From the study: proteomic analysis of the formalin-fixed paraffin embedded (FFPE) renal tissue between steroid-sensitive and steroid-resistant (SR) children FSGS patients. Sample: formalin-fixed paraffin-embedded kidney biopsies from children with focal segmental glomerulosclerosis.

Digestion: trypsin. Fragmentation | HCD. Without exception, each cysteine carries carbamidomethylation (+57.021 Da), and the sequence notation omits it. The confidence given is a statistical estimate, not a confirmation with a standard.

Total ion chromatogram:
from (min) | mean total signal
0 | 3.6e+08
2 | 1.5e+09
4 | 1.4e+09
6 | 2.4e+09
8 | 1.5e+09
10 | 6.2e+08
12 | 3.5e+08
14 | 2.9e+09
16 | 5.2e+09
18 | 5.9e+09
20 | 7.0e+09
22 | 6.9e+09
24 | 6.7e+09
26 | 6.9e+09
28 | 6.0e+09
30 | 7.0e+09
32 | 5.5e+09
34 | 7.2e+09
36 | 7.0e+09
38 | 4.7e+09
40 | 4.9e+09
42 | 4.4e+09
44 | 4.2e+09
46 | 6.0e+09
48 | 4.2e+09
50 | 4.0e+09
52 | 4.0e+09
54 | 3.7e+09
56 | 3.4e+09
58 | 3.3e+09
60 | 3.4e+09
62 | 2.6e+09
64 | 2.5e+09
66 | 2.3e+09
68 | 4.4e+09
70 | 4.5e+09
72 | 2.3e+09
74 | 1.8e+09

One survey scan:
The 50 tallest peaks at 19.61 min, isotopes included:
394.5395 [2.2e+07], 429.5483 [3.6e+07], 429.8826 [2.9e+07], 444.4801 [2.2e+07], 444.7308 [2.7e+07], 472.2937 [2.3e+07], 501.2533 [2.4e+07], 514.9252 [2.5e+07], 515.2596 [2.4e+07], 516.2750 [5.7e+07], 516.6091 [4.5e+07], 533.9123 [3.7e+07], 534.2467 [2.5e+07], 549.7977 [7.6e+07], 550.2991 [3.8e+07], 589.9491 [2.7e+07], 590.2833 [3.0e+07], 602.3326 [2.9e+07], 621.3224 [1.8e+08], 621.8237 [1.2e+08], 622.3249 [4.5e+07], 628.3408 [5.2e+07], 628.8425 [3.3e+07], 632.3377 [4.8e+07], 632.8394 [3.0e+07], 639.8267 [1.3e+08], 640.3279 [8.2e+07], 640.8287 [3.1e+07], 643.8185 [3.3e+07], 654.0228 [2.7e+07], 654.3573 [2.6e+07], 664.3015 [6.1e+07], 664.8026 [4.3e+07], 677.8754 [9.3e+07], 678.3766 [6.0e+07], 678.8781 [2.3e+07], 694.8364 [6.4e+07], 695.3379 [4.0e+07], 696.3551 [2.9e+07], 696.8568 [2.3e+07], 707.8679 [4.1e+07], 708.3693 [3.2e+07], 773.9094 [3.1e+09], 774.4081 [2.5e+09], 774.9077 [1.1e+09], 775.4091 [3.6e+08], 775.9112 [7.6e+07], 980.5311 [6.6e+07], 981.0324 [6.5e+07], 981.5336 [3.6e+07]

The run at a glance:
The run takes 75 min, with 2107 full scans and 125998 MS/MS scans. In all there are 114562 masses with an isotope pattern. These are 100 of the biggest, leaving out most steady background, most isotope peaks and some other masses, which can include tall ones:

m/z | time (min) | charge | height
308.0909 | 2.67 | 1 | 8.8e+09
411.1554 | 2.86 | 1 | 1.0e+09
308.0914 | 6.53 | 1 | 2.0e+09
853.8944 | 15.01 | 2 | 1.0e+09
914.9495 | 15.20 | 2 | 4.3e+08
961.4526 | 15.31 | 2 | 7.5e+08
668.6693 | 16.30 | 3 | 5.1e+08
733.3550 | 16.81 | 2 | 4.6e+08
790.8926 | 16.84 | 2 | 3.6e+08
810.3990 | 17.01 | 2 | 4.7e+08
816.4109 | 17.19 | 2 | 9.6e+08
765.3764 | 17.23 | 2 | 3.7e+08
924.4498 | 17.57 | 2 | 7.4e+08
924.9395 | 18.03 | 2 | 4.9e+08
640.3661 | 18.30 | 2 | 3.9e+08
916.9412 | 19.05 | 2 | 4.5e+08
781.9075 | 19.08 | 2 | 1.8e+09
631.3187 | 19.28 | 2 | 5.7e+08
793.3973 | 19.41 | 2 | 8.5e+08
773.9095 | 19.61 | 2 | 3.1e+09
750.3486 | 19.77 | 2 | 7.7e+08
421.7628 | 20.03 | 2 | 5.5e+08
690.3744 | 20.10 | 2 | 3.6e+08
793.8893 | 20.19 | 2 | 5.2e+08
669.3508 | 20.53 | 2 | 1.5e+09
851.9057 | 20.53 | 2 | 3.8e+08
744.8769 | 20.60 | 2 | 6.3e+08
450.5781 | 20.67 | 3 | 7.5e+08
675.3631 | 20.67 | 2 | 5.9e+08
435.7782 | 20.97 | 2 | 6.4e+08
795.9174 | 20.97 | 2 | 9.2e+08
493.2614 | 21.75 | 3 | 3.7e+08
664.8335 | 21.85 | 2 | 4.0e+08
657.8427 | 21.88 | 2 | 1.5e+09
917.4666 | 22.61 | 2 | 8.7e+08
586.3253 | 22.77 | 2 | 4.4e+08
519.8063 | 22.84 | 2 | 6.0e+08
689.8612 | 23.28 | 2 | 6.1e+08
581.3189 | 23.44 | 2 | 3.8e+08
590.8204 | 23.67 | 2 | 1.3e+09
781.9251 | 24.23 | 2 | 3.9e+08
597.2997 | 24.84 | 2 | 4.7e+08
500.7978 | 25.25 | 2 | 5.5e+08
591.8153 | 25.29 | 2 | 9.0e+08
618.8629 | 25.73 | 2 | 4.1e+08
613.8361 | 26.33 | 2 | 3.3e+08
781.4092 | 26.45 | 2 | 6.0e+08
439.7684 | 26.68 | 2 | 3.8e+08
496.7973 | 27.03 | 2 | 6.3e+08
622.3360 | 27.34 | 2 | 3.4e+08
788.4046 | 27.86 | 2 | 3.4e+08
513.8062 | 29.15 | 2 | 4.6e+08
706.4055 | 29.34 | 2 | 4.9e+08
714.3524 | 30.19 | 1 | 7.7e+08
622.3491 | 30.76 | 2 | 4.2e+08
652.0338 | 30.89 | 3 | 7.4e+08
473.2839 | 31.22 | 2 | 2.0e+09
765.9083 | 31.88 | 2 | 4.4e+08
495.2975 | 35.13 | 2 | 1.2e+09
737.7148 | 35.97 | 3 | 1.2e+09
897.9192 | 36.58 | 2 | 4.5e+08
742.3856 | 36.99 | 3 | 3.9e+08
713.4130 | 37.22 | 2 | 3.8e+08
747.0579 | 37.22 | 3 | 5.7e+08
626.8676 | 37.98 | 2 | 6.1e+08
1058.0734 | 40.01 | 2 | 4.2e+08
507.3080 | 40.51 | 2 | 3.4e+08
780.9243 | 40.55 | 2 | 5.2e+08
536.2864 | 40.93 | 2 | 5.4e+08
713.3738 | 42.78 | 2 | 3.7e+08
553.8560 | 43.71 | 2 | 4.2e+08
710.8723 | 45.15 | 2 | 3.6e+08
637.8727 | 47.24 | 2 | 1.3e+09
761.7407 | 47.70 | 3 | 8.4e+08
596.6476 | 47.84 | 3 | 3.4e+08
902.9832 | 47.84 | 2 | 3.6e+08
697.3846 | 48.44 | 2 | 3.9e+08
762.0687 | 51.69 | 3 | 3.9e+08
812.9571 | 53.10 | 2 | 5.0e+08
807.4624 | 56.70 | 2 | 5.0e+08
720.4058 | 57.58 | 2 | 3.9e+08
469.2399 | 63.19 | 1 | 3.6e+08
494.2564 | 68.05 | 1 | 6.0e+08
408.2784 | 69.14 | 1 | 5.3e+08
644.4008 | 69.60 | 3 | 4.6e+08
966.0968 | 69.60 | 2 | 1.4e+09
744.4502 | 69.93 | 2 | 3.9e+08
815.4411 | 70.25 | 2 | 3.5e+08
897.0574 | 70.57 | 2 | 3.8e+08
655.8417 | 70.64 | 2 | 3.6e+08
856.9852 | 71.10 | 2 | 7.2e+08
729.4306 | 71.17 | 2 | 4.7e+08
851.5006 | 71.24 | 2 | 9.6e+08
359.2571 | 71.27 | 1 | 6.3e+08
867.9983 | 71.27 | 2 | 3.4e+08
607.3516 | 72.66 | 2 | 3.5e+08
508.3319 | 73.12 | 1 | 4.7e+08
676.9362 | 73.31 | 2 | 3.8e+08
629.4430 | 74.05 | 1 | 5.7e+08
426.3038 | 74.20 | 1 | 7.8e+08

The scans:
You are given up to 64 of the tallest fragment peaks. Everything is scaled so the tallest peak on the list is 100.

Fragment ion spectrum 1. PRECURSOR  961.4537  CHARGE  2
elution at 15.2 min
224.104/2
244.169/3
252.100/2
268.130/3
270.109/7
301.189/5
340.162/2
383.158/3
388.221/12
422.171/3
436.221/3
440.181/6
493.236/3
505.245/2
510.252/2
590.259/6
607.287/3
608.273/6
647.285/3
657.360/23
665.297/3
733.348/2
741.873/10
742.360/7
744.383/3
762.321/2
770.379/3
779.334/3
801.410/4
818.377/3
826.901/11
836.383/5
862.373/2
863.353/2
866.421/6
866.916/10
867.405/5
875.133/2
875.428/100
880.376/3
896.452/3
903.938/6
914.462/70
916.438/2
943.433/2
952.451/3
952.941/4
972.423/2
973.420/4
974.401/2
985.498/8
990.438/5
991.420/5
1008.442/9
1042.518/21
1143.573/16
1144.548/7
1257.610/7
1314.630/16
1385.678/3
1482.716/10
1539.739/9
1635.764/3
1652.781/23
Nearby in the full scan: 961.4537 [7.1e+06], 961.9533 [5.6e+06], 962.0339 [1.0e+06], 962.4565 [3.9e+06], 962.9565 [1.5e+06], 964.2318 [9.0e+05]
Identified fragments:
ion	m/z
y2+ +PK	244.169
y3+ +G	301.189
y4+ +S	388.221
y7+ +P[Oxidation]GV	657.360
y8+ +S	744.383
y9+ +G	801.410
y10+ +P[Oxidation]	914.462
y11+ +A	985.498
y12+ +G	1042.518
y13+ +T	1143.573
y14+ +N	1257.610
y15+ +G	1314.630
y16+ +A	1385.678
y17+ +P	1482.716
y17++	741.873
y18+ +G	1539.739
y18++	770.379
y19+ +P[Oxidation]	1652.781
y19++	826.901
y20++ +P	875.428
y21++ +G	903.938
b3+ +DGP	270.109
b4+ +P[Oxidation]	383.158
b5+ +G	440.181
b7+ +PA	608.273
b8+ +G	665.297
b9+ +N	779.334
b10+ +T	880.376
b12+ +GA	1008.442
y10-H2O+	896.452
y17-NH3++	733.348
y19-NH3+	1635.764
y19-NH3++	818.377
y20-H2O++	866.421
y20-NH3++	866.916
b3-H2O+	252.100
b5-H2O+	422.171
b7-H2O+	590.259
b8-H2O+	647.285
b10-H2O+	862.373
b10-NH3+	863.353
b12-H2O+	990.438
b12-NH3+	991.420
p-H2O++	952.451
p-NH3++	952.941
int. GPP[Oxidation]	268.130
int. PAGN	340.162
int. PP[Oxidation]GPA	436.221
Top candidate: DGPP[Oxidation]GPAGNTGAP[Oxidation]GSP[Oxidation]GVSGPK
Posterior probability: 75%
Other possibilities: none in contention
Protein: Collagen alpha-1(III) chain (COL3A1, P02461), if the peptide is right

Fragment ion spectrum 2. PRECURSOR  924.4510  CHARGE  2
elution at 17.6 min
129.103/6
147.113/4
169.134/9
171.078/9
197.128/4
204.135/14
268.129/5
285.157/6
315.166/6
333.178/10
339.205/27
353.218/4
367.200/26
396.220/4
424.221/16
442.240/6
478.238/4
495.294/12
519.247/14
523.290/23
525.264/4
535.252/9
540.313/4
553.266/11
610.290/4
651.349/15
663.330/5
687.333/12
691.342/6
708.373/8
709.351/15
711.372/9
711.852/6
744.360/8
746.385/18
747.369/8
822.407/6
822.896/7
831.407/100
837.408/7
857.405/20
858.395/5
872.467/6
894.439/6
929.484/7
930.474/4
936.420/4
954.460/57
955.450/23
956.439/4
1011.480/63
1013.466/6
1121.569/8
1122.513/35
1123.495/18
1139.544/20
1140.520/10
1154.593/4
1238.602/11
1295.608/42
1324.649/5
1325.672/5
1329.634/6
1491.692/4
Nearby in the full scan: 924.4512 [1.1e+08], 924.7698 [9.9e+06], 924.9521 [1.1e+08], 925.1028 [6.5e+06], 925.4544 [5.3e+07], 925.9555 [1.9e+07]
Identified fragments:
ion	m/z
y1+ +K	147.113
y2+ +G	204.135
y3+ +E	333.178
y5+ +GE	519.247
y7+ +PA	687.333
y8+ +G	744.360
y9+ +P[Oxidation]	857.405
y10+ +P	954.460
y11+ +G	1011.480
y12+ +Q	1139.544
y13+ +V	1238.602
y14+ +G	1295.608
y16++ +PV	746.385
y18++ +P[Oxidation]G	831.407
b6+	553.266
b7+ +G	610.290
b8+ +V	709.351
b9+ +Q	837.408
b10+ +G	894.439
b15+	1329.634
y1-H2O+	129.103
y3-H2O+	315.166
y12-NH3+	1122.513
y18-H2O++	822.407
y18-NH3++	822.896
b6-H2O+	535.252
b8-H2O+	691.342
int. PV-CO	169.134
int. P[Oxidation]G	171.078
int. PV	197.128
int. P[Oxidation]GP	268.129
int. GVQ	285.157
int. PVGV	353.218
int. P[Oxidation]GPV	367.200
int. P[Oxidation]GPVG	424.221
int. P[Oxidation]GPVGV	523.290
Top candidate: GEP[Oxidation]GPVGVQGPP[Oxidation]GPAGEEGK
Posterior probability: 70%
Other possibilities: none in contention
Protein: Collagen alpha-1(I) chain (COL1A1, P02452), if the peptide is right

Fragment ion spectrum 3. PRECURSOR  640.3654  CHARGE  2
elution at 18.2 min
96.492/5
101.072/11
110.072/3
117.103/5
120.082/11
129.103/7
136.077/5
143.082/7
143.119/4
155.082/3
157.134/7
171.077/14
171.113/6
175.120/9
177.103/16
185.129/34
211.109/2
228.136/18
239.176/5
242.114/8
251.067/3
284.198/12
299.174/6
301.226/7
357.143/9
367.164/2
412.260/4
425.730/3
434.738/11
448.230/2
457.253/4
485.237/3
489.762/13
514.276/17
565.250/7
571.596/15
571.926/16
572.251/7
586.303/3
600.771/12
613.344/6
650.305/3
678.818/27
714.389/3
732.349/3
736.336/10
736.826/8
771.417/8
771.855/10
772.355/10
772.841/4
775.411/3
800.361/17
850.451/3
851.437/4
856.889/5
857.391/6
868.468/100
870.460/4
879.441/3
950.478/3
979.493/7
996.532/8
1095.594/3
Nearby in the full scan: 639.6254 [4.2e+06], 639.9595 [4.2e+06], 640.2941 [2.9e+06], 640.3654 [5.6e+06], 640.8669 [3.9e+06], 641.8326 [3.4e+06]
Identified fragments:
ion	m/z
y1+ +R	175.120
y4+ +PQG	457.253
y5+ +G	514.276
y6+ +V	613.344
y7+ +T	714.389
y8+ +G	771.417
y9+ +P	868.468
y9++	434.738
y10+ +Q	996.532
y11+ +V	1095.594
b2+ +IA	185.129
b3+ +V	284.198
b4+ +Q	412.260
y9-H2O+	850.451
y9-NH3+	851.437
y9-H2O++	425.730
y10-NH3+	979.493
y10-H2O++	489.762
a2+	157.134
int. AV-CO	143.119
int. PG	155.082
int. AV	171.113
int. VQ	228.136
int. AVQ	299.174
imm. Q	101.072
Top candidate: IAVQPGTVGPQGR
Posterior probability: 99%
Other possibilities: none in contention
Protein: Collagen alpha-2(IV) chain (COL4A2, P08572)

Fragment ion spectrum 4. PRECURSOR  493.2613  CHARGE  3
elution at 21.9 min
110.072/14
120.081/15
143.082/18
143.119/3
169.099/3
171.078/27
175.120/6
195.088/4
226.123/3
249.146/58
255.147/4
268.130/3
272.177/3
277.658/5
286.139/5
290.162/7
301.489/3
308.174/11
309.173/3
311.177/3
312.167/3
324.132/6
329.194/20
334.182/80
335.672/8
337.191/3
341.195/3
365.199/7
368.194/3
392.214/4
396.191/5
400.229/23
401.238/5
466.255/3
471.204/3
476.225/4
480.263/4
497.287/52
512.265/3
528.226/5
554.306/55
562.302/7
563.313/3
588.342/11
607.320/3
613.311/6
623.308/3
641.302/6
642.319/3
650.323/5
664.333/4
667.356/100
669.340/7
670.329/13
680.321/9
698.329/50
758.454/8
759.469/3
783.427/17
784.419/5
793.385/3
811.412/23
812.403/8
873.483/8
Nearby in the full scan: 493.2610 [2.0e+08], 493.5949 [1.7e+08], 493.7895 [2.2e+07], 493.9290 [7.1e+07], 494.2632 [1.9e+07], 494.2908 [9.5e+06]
Identified fragments:
ion	m/z
y1+ +R	175.120
y2+ +P	272.177
y3+ +G	329.194
y4+ +A	400.229
y5+ +P	497.287
y5++	249.146
y6+ +G	554.306
y6++	277.658
y7+ +P[Oxidation]	667.356
y7++	334.182
b3+ +GLH	308.174
b4+ +G	365.199
b6+ +EF	641.302
b7+ +G	698.329
b8+ +L	811.412
y2-NH3+	255.147
y3-NH3+	312.167
y5-NH3+	480.263
y7-NH3+	650.323
b3-H2O+	290.162
b5-H2O+	476.225
b7-H2O+	680.321
a2+	143.119
a6+	613.311
int. P[Oxidation]G-CO	143.082
int. PA	169.099
int. P[Oxidation]G	171.078
int. HG	195.088
int. P[Oxidation]GP	268.130
int. HGE	324.132
int. P[Oxidation]GPAG	396.191
int. HGEF	471.204
imm. H	110.072
imm. F	120.081
Top candidate: GLHGEFGLP[Oxidation]GPAGPR
Posterior probability: 90%
Other possibilities: none in contention
Protein: Collagen alpha-2(I) chain (COL1A2, P08123)

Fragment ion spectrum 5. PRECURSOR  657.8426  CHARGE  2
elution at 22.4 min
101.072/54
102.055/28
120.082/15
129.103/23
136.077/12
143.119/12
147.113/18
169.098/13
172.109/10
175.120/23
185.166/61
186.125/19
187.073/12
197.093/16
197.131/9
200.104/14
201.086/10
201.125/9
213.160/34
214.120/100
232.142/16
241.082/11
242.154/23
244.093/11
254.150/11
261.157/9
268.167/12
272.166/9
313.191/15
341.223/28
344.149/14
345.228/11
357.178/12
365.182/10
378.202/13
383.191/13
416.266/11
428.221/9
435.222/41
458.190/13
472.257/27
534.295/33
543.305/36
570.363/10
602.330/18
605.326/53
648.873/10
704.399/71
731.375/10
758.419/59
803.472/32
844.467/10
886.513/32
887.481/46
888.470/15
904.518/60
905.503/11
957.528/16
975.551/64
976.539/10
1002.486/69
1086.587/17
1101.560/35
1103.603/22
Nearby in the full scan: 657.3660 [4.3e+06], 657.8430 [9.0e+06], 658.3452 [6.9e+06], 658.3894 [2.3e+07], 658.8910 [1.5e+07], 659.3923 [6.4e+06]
Identified fragments:
ion	m/z
y1+ +R	175.120
y2+ +G	232.142
y3+ +L	345.228
y4+ +A	416.266
y6+ +GE	602.330
y8+ +VG	758.419
y9+ +E	887.481
y10+ +D	1002.486
y11+ +V	1101.560
b2+ +VN	214.120
b3+ +V	313.191
b4+ +D	428.221
b2-NH3+	197.093
a2+	186.125
int. ALG	242.154
int. GGE	244.093
int. VDE	344.149
int. NVDE	458.190
imm. E	102.055
Top candidate: VNVDEVGGEALGR
Posterior probability: 99%
Other possibilities: none in contention
Protein: Hemoglobin subunit beta (HBB, P68871) (or a close relative)
Probable co-eluting peptide: VLQATVVAVGSGSK, 2+, precursor 658.39. Ions: y1+ 147.113, b2+ 213.160, b3+ 341.223, y4+ 378.202, y5+ 435.222, y6+ 534.295, y7+ 605.326, y8+ 704.399, y9+ 803.472, y10+ 904.518, y11+ 975.551

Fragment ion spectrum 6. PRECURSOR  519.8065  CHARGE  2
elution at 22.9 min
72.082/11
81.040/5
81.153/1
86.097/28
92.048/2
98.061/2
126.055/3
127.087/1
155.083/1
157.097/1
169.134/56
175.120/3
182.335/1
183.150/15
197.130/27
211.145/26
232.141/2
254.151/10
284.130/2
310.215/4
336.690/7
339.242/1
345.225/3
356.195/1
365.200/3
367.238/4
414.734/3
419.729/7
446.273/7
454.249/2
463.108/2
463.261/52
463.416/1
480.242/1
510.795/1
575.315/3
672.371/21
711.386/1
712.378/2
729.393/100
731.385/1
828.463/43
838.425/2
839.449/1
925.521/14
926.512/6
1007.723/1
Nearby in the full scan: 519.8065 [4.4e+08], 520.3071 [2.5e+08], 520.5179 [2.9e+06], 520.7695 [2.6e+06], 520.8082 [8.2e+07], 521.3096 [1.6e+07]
Identified fragments:
ion	m/z
y1+ +R	175.120
y2+ +G	232.141
y3+ +L	345.225
y4+ +T	446.273
y5+ +E	575.315
y6+ +P	672.371
y6++	336.690
y7+ +G	729.393
y7++	365.200
y8+ +V	828.463
y8++	414.734
y9+ +P	925.521
y9++	463.261
b2+ +IP	211.145
b3+ +V	310.215
b4+ +G	367.238
y7-H2O+	711.386
y7-H2O++	356.195
a2+	183.150
a4+	339.242
p-H2O++	510.795
int. GP-CO	127.087
int. GP	155.083
int. VG	157.097
int. PV-CO	169.134
int. PV	197.130
int. PVG	254.151
imm. V	72.082
imm. L/I	86.097
Top candidate: IPVGPETLGR
Posterior probability: 99%
Other possibilities: none in contention
Protein: ATP synthase F(1) complex subunit beta, mitochondrial (ATP5F1B, P06576)

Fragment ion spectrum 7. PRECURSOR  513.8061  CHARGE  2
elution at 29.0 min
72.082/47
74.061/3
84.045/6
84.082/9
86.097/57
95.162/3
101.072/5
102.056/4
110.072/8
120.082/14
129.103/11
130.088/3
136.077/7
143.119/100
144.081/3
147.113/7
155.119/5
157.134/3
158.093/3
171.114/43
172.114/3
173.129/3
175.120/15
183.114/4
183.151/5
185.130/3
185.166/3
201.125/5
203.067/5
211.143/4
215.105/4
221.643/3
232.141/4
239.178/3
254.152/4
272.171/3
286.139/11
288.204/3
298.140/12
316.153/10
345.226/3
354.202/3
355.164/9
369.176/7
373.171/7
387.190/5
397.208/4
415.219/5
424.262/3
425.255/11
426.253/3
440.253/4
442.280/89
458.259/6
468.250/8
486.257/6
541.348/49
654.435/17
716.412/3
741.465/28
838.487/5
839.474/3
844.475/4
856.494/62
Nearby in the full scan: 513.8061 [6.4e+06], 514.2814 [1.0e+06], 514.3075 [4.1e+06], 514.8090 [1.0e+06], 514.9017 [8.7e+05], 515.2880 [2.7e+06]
Identified fragments:
ion	m/z
y1+ +R	175.120
y2+ +G	232.141
y3+ +I	345.226
y4+ +P	442.280
y5+ +V	541.348
y6+ +L	654.435
y7+ +S	741.465
y8+ +D	856.494
b2+ +AV	171.114
b3+ +D	286.139
b4+ +S	373.171
b5+ +L	486.257
y1-NH3+	158.093
y4-NH3+	425.255
y8-H2O+	838.487
y8-NH3+	839.474
b4-H2O+	355.164
b5-H2O+	468.250
a2+	143.119
int. SL-CO	173.129
int. SL-H2O	183.114
int. PI-CO	183.151
int. SL	201.125
int. DS	203.067
int. PI	211.143
int. VD	215.105
int. DSL-H2O	298.140
int. DSL	316.153
int. VDSL	415.219
imm. V	72.082
imm. L/I	86.097
Top candidate: AVDSLVPIGR
Posterior probability: 99%
Other possibilities: none in contention
Protein: ATP synthase F(1) complex subunit alpha, mitochondrial (ATP5F1A, P25705)

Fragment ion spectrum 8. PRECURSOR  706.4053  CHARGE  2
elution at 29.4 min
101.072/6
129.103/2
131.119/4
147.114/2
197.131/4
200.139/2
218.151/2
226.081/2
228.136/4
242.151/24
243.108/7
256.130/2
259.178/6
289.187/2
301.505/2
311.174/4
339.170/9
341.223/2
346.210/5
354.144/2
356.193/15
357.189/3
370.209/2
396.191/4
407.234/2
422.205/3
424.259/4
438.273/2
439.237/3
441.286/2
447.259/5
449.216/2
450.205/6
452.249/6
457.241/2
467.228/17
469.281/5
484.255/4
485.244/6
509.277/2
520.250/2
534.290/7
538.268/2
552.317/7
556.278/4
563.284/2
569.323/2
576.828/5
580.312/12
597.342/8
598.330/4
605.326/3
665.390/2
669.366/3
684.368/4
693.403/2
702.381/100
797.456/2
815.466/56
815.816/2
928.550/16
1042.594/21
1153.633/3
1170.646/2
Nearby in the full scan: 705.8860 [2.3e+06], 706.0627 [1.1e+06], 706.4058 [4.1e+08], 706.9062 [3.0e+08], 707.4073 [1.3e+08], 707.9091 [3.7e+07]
Identified fragments:
ion	m/z
y1+ +K	147.114
y2+ +A	218.151
y3+ +A	289.187
y4+ +G	346.210
y5+ +T	447.259
y6+ +S	534.290
y7+ +A	605.326
y8+ +P	702.381
y9+ +I	815.466
y10+ +I	928.550
y11+ +N	1042.594
y12+ +Q	1170.646
b3+ +GAL	242.151
b4+ +Q	370.209
b5+ +N	484.255
b6+ +I	597.342
y1-H2O+	129.103
y2-H2O+	200.139
y8-H2O+	684.368
y9-H2O+	797.456
y12-NH3+	1153.633
y12-H2O++	576.828
b5-NH3+	467.228
b6-NH3+	580.312
b7-NH3+	693.403
a2+	101.072
int. NI	228.136
int. QN	243.108
int. PAS	256.130
int. NII	341.223
int. LQN	356.193
int. NIIP	438.273
int. LQNI	469.281
Top candidate: GALQNIIPASTGAAK
Posterior probability: 99%
Other possibilities: none in contention
Protein: Glyceraldehyde-3-phosphate dehydrogenase (GAPDH, P04406)

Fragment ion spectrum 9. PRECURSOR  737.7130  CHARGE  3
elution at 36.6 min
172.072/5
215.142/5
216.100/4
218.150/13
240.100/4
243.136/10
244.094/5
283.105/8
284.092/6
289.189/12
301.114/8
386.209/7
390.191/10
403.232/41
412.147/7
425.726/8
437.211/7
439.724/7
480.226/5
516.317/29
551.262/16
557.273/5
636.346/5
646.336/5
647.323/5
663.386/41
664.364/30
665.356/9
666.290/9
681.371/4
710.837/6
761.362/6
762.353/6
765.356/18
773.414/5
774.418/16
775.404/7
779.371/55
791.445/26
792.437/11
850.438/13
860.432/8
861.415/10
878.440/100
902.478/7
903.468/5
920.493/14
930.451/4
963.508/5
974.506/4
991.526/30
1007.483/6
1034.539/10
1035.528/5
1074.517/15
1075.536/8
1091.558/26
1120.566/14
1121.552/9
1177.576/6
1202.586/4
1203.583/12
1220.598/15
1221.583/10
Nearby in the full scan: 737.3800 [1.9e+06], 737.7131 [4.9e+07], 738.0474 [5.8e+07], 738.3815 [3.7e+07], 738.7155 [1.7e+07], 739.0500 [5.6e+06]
Identified fragments:
ion	m/z
y2+ +AK	218.150
y3+ +A	289.189
y4+ +N	403.232
y5+ +I	516.317
y6+ +F	663.386
y7+ +Q	791.445
y8+ +E	920.493
y9+ +N	1034.539
y10+ +G	1091.558
y11+ +E	1220.598
b4+	437.211
b5+ +N	551.262
b7+ +ID	779.371
b7++	390.191
b8+ +V	878.440
b8++	439.724
b9+ +L	991.526
b10+ +E	1120.566
b11+ +G	1177.576
b13++ +NE	710.837
y4-NH3+	386.209
y7-NH3+	774.418
y8-H2O+	902.478
y8-NH3+	903.468
y10-NH3+	1074.517
y11-H2O+	1202.586
y11-NH3+	1203.583
b6-H2O+	646.336
b6-NH3+	647.323
b7-H2O+	761.362
b7-NH3+	762.353
b8-H2O+	860.432
b8-NH3+	861.415
b9-NH3+	974.506
int. GN	172.072
int. LE-CO	215.142
int. NE-CO	216.100
int. LE	243.136
int. NE	244.094
int. EGN-H2O	283.105
int. EGN	301.114
int. HNID	480.226
Top candidate: LGEHNIDVLEGNEQFINAAK
Posterior probability: 99%
Other possibilities: none in contention
Protein: Trypsin (P00761, Sus scrofa), a common contaminant

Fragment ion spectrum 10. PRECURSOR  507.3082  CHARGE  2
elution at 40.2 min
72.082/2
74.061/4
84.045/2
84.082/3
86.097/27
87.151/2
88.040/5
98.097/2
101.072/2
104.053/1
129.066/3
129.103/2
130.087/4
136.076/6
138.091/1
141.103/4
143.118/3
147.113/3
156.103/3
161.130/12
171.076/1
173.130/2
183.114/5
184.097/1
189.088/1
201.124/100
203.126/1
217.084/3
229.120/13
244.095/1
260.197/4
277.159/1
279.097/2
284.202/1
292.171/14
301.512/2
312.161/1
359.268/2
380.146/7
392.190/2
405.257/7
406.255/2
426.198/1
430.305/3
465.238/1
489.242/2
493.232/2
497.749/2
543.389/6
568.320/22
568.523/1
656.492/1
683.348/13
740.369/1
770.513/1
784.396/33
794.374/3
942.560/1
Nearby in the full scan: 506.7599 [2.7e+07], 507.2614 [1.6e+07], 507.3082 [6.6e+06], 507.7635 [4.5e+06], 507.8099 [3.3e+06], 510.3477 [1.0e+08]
Identified fragments:
ion	m/z
y1+ +K	147.113
y2+ +L	260.197
y3+ +V	359.268
y4+ +A	430.305
y5+ +L	543.389
y7+ +NI	770.513
y9+ +GD	942.560
b2+ +AG	129.066
b3+ +D	244.095
y1-H2O+	129.103
y1-NH3+	130.087
a2+	101.072
imm. V	72.082
imm. K-NH3	84.082
imm. L/I	86.097
imm. D	88.040
Top candidate: AGDNILAVLK
Posterior probability: 99%
Other possibilities: none in contention
Protein: Endoplasmic reticulum metallopeptidase 1 (ERMP1, Q7Z2K6)

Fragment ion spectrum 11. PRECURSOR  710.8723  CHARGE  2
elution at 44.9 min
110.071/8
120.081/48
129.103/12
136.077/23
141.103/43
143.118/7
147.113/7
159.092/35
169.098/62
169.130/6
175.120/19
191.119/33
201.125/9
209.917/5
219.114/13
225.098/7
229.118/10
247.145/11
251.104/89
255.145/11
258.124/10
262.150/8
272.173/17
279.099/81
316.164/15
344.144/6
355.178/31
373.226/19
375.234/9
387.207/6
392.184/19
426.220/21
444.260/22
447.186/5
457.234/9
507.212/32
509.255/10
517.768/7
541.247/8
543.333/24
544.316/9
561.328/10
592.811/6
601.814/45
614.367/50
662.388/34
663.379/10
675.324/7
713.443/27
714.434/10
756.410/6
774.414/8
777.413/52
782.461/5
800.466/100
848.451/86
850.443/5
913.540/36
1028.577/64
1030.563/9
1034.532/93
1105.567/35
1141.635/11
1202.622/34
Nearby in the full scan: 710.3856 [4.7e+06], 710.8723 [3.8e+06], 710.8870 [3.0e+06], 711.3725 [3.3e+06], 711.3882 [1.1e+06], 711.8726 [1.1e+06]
Identified fragments:
ion	m/z
y1+ +R	175.120
y2+ +S	262.150
y3+ +L	375.234
y6+ +TSV	662.388
y7+ +D	777.413
y8+ +A	848.451
y9+ +W	1034.532
y9++	517.768
y10+ +A	1105.567
y11+ +P	1202.622
y11++	601.814
b2+ +AF	219.114
b3+ +P	316.164
b4+ +A	387.207
y5-H2O+	543.333
y5-NH3+	544.316
y9-NH3++	509.255
y11-H2O++	592.811
a2+	191.119
int. PA-CO	141.103
int. PA	169.098
int. LS	201.125
int. AW	258.124
int. PAW	355.178
imm. F	120.081
imm. W	159.092
Top candidate: AFPAWADTSVLSR
Posterior probability: 99%
Other possibilities: none in contention
Protein: Methylmalonate-semialdehyde/malonate-semialdehyde dehydrogenase [acylating], mitochondrial (ALDH6A1, Q02252)
Probable co-eluting peptide: DYIDISVAVATPR, 2+, precursor 710.38. Ions: y2+ 272.173, b2+ 279.099, b3+ 392.184, y4+ 444.260, b4+ 507.212, y6+ 614.367, y8+ 800.466, y10+ 1028.577

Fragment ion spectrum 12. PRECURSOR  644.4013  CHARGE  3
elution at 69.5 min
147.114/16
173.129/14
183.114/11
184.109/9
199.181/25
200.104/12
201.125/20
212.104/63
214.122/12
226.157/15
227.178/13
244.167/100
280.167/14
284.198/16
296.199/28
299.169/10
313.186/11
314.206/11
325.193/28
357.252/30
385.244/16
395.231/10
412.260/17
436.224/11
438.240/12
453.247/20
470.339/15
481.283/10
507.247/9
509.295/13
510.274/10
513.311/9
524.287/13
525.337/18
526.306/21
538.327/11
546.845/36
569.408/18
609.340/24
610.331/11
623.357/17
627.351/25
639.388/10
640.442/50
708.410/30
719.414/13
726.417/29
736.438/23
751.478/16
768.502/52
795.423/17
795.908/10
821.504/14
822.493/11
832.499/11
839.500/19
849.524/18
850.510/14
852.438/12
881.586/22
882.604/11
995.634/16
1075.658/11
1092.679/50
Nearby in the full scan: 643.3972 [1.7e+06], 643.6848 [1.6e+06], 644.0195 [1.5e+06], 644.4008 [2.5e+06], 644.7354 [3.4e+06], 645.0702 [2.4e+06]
Identified fragments:
ion	m/z
y1+ +K	147.114
y2+ +P	244.167
y3+ +L	357.252
y4+ +L	470.339
y5+ +V	569.408
y6+ +A	640.442
y7+ +Q	768.502
y8+ +I	881.586
y9+ +N	995.634
y10+ +P	1092.679
y10++	546.845
b2+ +VT	201.125
b3+ +I	314.206
b4+ +A	385.244
b5+ +Q	513.311
b7+ +GG	627.351
b8+ +V	726.417
b9+ +L	839.500
y2-H2O+	226.157
y7-NH3+	751.478
y10-NH3+	1075.658
y10-NH3++	538.327
b2-H2O+	183.114
b3-H2O+	296.199
b7-H2O+	609.340
b7-NH3+	610.331
b8-H2O+	708.410
b9-H2O+	821.504
a2+	173.129
int. PN-CO	184.109
int. LL-CO	199.181
int. AQ	200.104
int. PN	212.104
int. GGV	214.122
int. LL	227.178
int. AVL	284.198
int. IAQ	313.186
int. IQAV	412.260
int. PNIQ	453.247
int. PNIQA	524.287
int. PNIQAV	623.357
Top candidate: VTIAQGGVLPNIQAVLLPK
Posterior probability: 99%
Other possibilities: none in contention
Protein: Histone H2A type 1-A (H2AC1, Q96QV6) (or a close relative)

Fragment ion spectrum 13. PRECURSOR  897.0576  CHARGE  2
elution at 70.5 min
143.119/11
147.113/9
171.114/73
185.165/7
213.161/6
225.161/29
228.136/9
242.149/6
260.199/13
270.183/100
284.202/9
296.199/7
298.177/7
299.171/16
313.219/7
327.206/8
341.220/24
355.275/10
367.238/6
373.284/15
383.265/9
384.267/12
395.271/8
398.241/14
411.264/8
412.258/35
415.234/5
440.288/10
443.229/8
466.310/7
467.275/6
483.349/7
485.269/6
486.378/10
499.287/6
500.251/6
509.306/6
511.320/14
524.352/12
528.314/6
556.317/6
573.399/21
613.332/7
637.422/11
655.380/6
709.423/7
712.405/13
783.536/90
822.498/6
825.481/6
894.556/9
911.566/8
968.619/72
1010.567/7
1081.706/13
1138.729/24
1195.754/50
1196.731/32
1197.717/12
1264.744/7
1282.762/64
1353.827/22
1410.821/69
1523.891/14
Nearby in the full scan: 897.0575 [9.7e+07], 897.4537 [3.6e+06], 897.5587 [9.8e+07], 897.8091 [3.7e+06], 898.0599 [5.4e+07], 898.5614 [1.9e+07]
Identified fragments:
ion	m/z
y1+ +K	147.113
y2+ +L	260.199
y3+ +L	373.284
y5+ +SL	573.399
y7+ +PL	783.536
y9+ +GQ	968.619
y10+ +I	1081.706
y11+ +G	1138.729
y12+ +G	1195.754
y13+ +S	1282.762
y14+ +A	1353.827
y15+ +G	1410.821
b2+ +VA	171.114
b3+ +V	270.183
b4+ +L	383.265
b5+ +G	440.288
b6+ +A	511.320
b8+ +SG	655.380
b9+ +G	712.405
b10+ +I	825.481
b12+ +GQ	1010.567
y3-H2O+	355.275
y8-NH3+	894.556
y13-H2O+	1264.744
a2+	143.119
int. VL-CO	185.165
int. VL	213.161
int. GGI	228.136
int. LGA	242.149
int. PLS	298.177
int. IGQ	299.171
int. AVLG	341.220
int. PLSL	411.264
Top candidate: VAVLGASGGIGQPLSLLLK
Posterior probability: 99%
Other possibilities: none in contention
Protein: Malate dehydrogenase, mitochondrial (MDH2, P40926)

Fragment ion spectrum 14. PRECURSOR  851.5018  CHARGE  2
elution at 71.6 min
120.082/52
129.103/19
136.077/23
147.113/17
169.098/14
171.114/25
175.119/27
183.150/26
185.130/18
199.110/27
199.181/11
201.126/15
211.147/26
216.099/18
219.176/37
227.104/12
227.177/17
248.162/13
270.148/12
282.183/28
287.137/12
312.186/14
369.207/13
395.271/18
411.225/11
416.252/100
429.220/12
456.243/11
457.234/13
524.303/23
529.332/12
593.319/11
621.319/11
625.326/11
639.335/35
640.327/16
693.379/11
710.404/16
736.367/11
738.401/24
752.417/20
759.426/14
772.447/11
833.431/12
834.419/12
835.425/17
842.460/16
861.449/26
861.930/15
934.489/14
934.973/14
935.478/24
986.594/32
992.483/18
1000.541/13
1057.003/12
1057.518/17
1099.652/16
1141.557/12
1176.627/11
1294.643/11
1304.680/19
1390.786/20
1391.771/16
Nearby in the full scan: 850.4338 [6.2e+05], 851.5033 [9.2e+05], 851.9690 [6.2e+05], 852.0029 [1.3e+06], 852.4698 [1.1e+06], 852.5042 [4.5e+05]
Identified fragments:
ion	m/z
y1+ +K	147.113
y2+ +T	248.162
y4+ +PA	416.252
y5+ +L	529.332
y10+	986.594
y11+ +L	1099.652
y14+ +GSF	1390.786
b2+ +TP	199.110
b3+ +I	312.186
b4+ +G	369.207
b5+ +S	456.243
y1-H2O+	129.103
a2+	171.114
imm. F	120.082
Top candidate: TPIGSFLGSLSLLPATK
Posterior probability: 99%
Other possibilities: none in contention
Protein: Acetyl-CoA acetyltransferase, mitochondrial (ACAT1, P24752)

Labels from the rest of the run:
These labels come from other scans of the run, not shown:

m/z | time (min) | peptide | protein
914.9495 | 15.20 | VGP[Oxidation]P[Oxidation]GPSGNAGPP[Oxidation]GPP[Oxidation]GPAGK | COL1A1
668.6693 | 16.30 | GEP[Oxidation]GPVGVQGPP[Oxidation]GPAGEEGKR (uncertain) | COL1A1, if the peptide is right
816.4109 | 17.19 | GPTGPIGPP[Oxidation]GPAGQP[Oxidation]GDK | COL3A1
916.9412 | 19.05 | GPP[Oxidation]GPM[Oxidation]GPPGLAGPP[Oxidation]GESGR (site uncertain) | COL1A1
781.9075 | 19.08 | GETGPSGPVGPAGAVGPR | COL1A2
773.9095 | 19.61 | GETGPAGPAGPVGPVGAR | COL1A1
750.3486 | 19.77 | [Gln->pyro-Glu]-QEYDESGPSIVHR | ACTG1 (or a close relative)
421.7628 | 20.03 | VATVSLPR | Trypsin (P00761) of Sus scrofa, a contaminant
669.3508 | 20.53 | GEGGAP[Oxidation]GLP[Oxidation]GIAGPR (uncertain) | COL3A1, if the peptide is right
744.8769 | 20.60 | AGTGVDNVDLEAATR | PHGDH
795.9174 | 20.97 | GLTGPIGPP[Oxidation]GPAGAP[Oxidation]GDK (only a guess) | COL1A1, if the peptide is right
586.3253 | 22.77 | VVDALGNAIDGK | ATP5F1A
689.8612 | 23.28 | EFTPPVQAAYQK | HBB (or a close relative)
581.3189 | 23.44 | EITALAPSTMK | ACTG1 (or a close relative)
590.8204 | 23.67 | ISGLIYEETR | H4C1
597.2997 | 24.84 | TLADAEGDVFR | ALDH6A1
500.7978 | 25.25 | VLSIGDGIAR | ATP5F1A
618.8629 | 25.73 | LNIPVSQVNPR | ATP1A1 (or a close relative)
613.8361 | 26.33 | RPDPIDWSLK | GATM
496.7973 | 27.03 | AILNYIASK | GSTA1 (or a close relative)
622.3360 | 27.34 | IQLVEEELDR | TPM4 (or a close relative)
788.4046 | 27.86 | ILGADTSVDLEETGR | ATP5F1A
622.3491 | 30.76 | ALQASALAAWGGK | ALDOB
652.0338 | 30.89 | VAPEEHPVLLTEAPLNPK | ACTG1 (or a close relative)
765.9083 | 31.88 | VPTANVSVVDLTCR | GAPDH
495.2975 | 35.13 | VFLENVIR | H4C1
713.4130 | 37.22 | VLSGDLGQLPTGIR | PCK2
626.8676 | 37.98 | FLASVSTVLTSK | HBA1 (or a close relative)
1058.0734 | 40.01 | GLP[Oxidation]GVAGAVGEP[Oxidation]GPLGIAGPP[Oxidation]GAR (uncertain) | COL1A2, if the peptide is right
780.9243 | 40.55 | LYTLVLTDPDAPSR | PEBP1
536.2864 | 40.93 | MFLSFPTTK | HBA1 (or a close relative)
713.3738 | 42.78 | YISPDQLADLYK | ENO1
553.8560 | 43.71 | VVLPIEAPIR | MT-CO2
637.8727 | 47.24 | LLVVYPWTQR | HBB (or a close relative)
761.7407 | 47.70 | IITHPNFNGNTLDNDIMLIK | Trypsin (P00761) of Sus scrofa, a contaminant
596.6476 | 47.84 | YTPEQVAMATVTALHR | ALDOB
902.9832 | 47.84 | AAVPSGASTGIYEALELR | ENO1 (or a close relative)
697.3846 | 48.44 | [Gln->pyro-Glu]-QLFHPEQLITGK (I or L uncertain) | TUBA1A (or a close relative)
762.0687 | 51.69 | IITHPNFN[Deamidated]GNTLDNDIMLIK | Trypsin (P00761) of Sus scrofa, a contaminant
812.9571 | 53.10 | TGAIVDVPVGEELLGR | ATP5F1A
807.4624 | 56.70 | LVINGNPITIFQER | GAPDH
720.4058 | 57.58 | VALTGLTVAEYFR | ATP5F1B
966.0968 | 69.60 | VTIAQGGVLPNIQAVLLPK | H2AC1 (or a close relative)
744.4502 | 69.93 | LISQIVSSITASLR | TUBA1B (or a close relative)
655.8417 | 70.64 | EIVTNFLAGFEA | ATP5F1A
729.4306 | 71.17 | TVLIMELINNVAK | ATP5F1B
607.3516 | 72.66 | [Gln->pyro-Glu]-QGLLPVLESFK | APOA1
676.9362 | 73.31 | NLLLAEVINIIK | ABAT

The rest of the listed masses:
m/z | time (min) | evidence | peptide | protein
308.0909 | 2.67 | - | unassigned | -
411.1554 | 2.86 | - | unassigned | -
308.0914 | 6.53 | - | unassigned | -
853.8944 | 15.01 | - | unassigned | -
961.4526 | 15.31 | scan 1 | DGPP[Oxidation]GPAGNTGAP[Oxidation]GSP[Oxidation]GVSGPK (uncertain) | COL3A1, if the peptide is right
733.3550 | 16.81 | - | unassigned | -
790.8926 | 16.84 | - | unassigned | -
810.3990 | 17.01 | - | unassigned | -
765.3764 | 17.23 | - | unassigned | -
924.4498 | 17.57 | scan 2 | GEP[Oxidation]GPVGVQGPP[Oxidation]GPAGEEGK (uncertain) | COL1A1, if the peptide is right
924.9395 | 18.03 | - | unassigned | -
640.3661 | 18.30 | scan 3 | IAVQPGTVGPQGR | COL4A2
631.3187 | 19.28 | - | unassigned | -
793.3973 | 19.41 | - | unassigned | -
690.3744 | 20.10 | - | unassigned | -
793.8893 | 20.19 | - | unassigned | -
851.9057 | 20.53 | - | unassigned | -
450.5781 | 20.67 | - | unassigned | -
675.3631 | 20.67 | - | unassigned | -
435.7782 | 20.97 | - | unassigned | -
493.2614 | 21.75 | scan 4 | GLHGEFGLP[Oxidation]GPAGPR | COL1A2
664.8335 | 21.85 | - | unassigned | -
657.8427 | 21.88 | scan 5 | VNVDEVGGEALGR | HBB (or a close relative)
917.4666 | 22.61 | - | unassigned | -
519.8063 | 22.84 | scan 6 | IPVGPETLGR | ATP5F1B
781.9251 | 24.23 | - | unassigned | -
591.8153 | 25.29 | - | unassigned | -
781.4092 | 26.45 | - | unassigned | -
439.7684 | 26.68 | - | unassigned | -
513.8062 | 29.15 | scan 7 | AVDSLVPIGR | ATP5F1A
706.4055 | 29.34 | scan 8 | GALQNIIPASTGAAK | GAPDH
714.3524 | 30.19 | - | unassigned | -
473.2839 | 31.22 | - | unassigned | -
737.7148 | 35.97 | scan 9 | LGEHNIDVLEGNEQFINAAK | Trypsin (P00761) of Sus scrofa, a contaminant
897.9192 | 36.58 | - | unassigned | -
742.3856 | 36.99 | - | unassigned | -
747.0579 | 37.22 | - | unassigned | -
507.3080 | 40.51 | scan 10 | AGDNILAVLK | ERMP1
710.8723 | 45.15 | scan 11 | AFPAWADTSVLSR | ALDH6A1
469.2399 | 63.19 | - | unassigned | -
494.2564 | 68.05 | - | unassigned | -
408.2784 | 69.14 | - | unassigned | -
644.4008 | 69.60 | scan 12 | VTIAQGGVLPNIQAVLLPK | H2AC1 (or a close relative)
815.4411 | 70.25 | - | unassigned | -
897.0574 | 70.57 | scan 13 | VAVLGASGGIGQPLSLLLK | MDH2
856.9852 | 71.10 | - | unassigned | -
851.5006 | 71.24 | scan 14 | TPIGSFLGSLSLLPATK | ACAT1
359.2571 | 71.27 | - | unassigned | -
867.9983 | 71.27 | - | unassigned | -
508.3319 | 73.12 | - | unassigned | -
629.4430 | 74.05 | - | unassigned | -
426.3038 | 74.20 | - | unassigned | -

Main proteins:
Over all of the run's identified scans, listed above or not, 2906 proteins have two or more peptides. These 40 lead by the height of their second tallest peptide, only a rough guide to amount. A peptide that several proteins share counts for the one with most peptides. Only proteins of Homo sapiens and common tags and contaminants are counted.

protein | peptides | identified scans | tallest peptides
Histone H2A type 1-A (H2AC1, Q96QV6) (or a close relative) | 15 | 61 | 2.2e+09 1.4e+09 1.7e+08
Hemoglobin subunit beta (HBB, P68871) | 29 | 163 | 1.5e+09 1.3e+09 6.1e+08
Histone H4 (H4C1, P62805) | 12 | 115 | 1.3e+09 1.2e+09 5.9e+08
Collagen alpha-1(III) chain (COL3A1, P02461) | 32 | 112 | 1.5e+09 9.6e+08 7.5e+08
Collagen alpha-1(I) chain (COL1A1, P02452) | 40 | 116 | 3.1e+09 9.2e+08 7.4e+08
Trypsin (P00761, Sus scrofa), a common contaminant | 28 | 288 | 1.2e+09 8.4e+08 5.5e+08
Actin, cytoplasmic 2 (ACTG1, P63261) | 44 | 308 | 7.7e+08 7.4e+08 6.9e+08
Hemoglobin subunit alpha (HBA1, P69905) | 25 | 207 | 9.3e+08 6.1e+08 5.4e+08
Histone H2B type 1-D (H2BC5, P58876) (or a close relative) | 14 | 73 | 1.7e+09 6.0e+08 3.0e+08
ATP synthase F(1) complex subunit alpha, mitochondrial (ATP5F1A, P25705) | 48 | 197 | 5.5e+08 5.0e+08 4.6e+08
Elongation factor 1-alpha 1 (EEF1A1, P68104) (or a close relative) | 31 | 113 | 8.0e+08 5.0e+08 1.2e+08
Glyceraldehyde-3-phosphate dehydrogenase (GAPDH, P04406) | 32 | 164 | 5.0e+08 4.9e+08 4.4e+08
ATP synthase F(1) complex subunit beta, mitochondrial (ATP5F1B, P06576) | 44 | 242 | 6.0e+08 4.7e+08 3.9e+08
Acetyl-CoA acetyltransferase, mitochondrial (ACAT1, P24752) | 33 | 101 | 9.6e+08 4.3e+08 2.5e+08
Collagen alpha-2(I) chain (COL1A2, P08123) | 30 | 81 | 1.8e+09 4.2e+08 3.7e+08
Alpha-enolase (ENO1, P06733) | 37 | 192 | 3.7e+08 3.6e+08 2.0e+08
Methylmalonate-semialdehyde/malonate-semialdehyde dehydrogenase [acylating], mitochondrial (ALDH6A1, Q02252) | 51 | 185 | 4.7e+08 3.6e+08 3.1e+08
Fructose-bisphosphate aldolase B (ALDOB, P05062) | 32 | 130 | 4.2e+08 3.4e+08 2.9e+08
Tubulin alpha-1A chain (TUBA1A, Q71U36) (or a close relative) | 35 | 137 | 3.9e+08 3.3e+08 3.0e+08
Albumin (ALB, P02768) | 81 | 319 | 1.0e+09 3.1e+08 3.1e+08
Argininosuccinate synthase (ASS1, P00966) | 37 | 99 | 3.2e+08 3.1e+08 2.6e+08
Phosphoenolpyruvate carboxykinase [GTP], mitochondrial (PCK2, Q16822) | 49 | 220 | 3.8e+08 3.0e+08 2.9e+08
Sodium/potassium-transporting ATPase subunit alpha-1 (ATP1A1, P05023) | 40 | 178 | 4.1e+08 2.9e+08 2.7e+08
Histone H1.4 (H1-4, P10412) | 14 | 26 | 8.6e+08 2.9e+08 5.2e+07
Vimentin (VIM, P08670) | 27 | 102 | 2.7e+08 2.6e+08 2.3e+08
60 kDa heat shock protein, mitochondrial (HSPD1, P10809) | 41 | 187 | 2.6e+08 2.5e+08 2.0e+08
Collagen alpha-2(IV) chain (COL4A2, P08572) | 30 | 96 | 3.9e+08 2.4e+08 1.7e+08
Betaine--homocysteine S-methyltransferase 1 (BHMT, Q93088) | 28 | 93 | 2.4e+08 2.3e+08 1.8e+08
Thioredoxin-dependent peroxide reductase, mitochondrial (PRDX3, P30048) | 17 | 82 | 2.7e+08 2.3e+08 5.3e+07
Isocitrate dehydrogenase [NADP], mitochondrial (IDH2, P48735) | 36 | 142 | 2.8e+08 2.2e+08 1.8e+08
Aminoacylase-1 (ACY1, Q03154) | 29 | 129 | 2.4e+08 2.1e+08 1.3e+08
4-aminobutyrate aminotransferase, mitochondrial (ABAT, P80404) | 37 | 125 | 3.8e+08 2.1e+08 1.6e+08
Malate dehydrogenase, mitochondrial (MDH2, P40926) | 23 | 83 | 3.8e+08 2.0e+08 9.1e+07
Delta-1-pyrroline-5-carboxylate dehydrogenase, mitochondrial (ALDH4A1, P30038) | 29 | 104 | 2.2e+08 1.9e+08 1.9e+08
Keratin, type II cytoskeletal 8 (KRT8, P05787) | 23 | 69 | 2.2e+08 1.9e+08 1.7e+08
Peroxiredoxin-1 (PRDX1, Q06830) | 11 | 47 | 3.3e+08 1.9e+08 1.6e+08
Histone H3.3 (H3-3A, P84243) | 8 | 35 | 2.5e+08 1.9e+08 3.5e+07
Basement membrane-specific heparan sulfate proteoglycan core protein (HSPG2, P98160) | 152 | 387 | 2.0e+08 1.8e+08 1.2e+08
Cubilin (CUBN, O60494) | 57 | 130 | 2.1e+08 1.8e+08 4.4e+07
L-lactate dehydrogenase B chain (LDHB, P07195) | 22 | 85 | 2.6e+08 1.8e+08 1.4e+08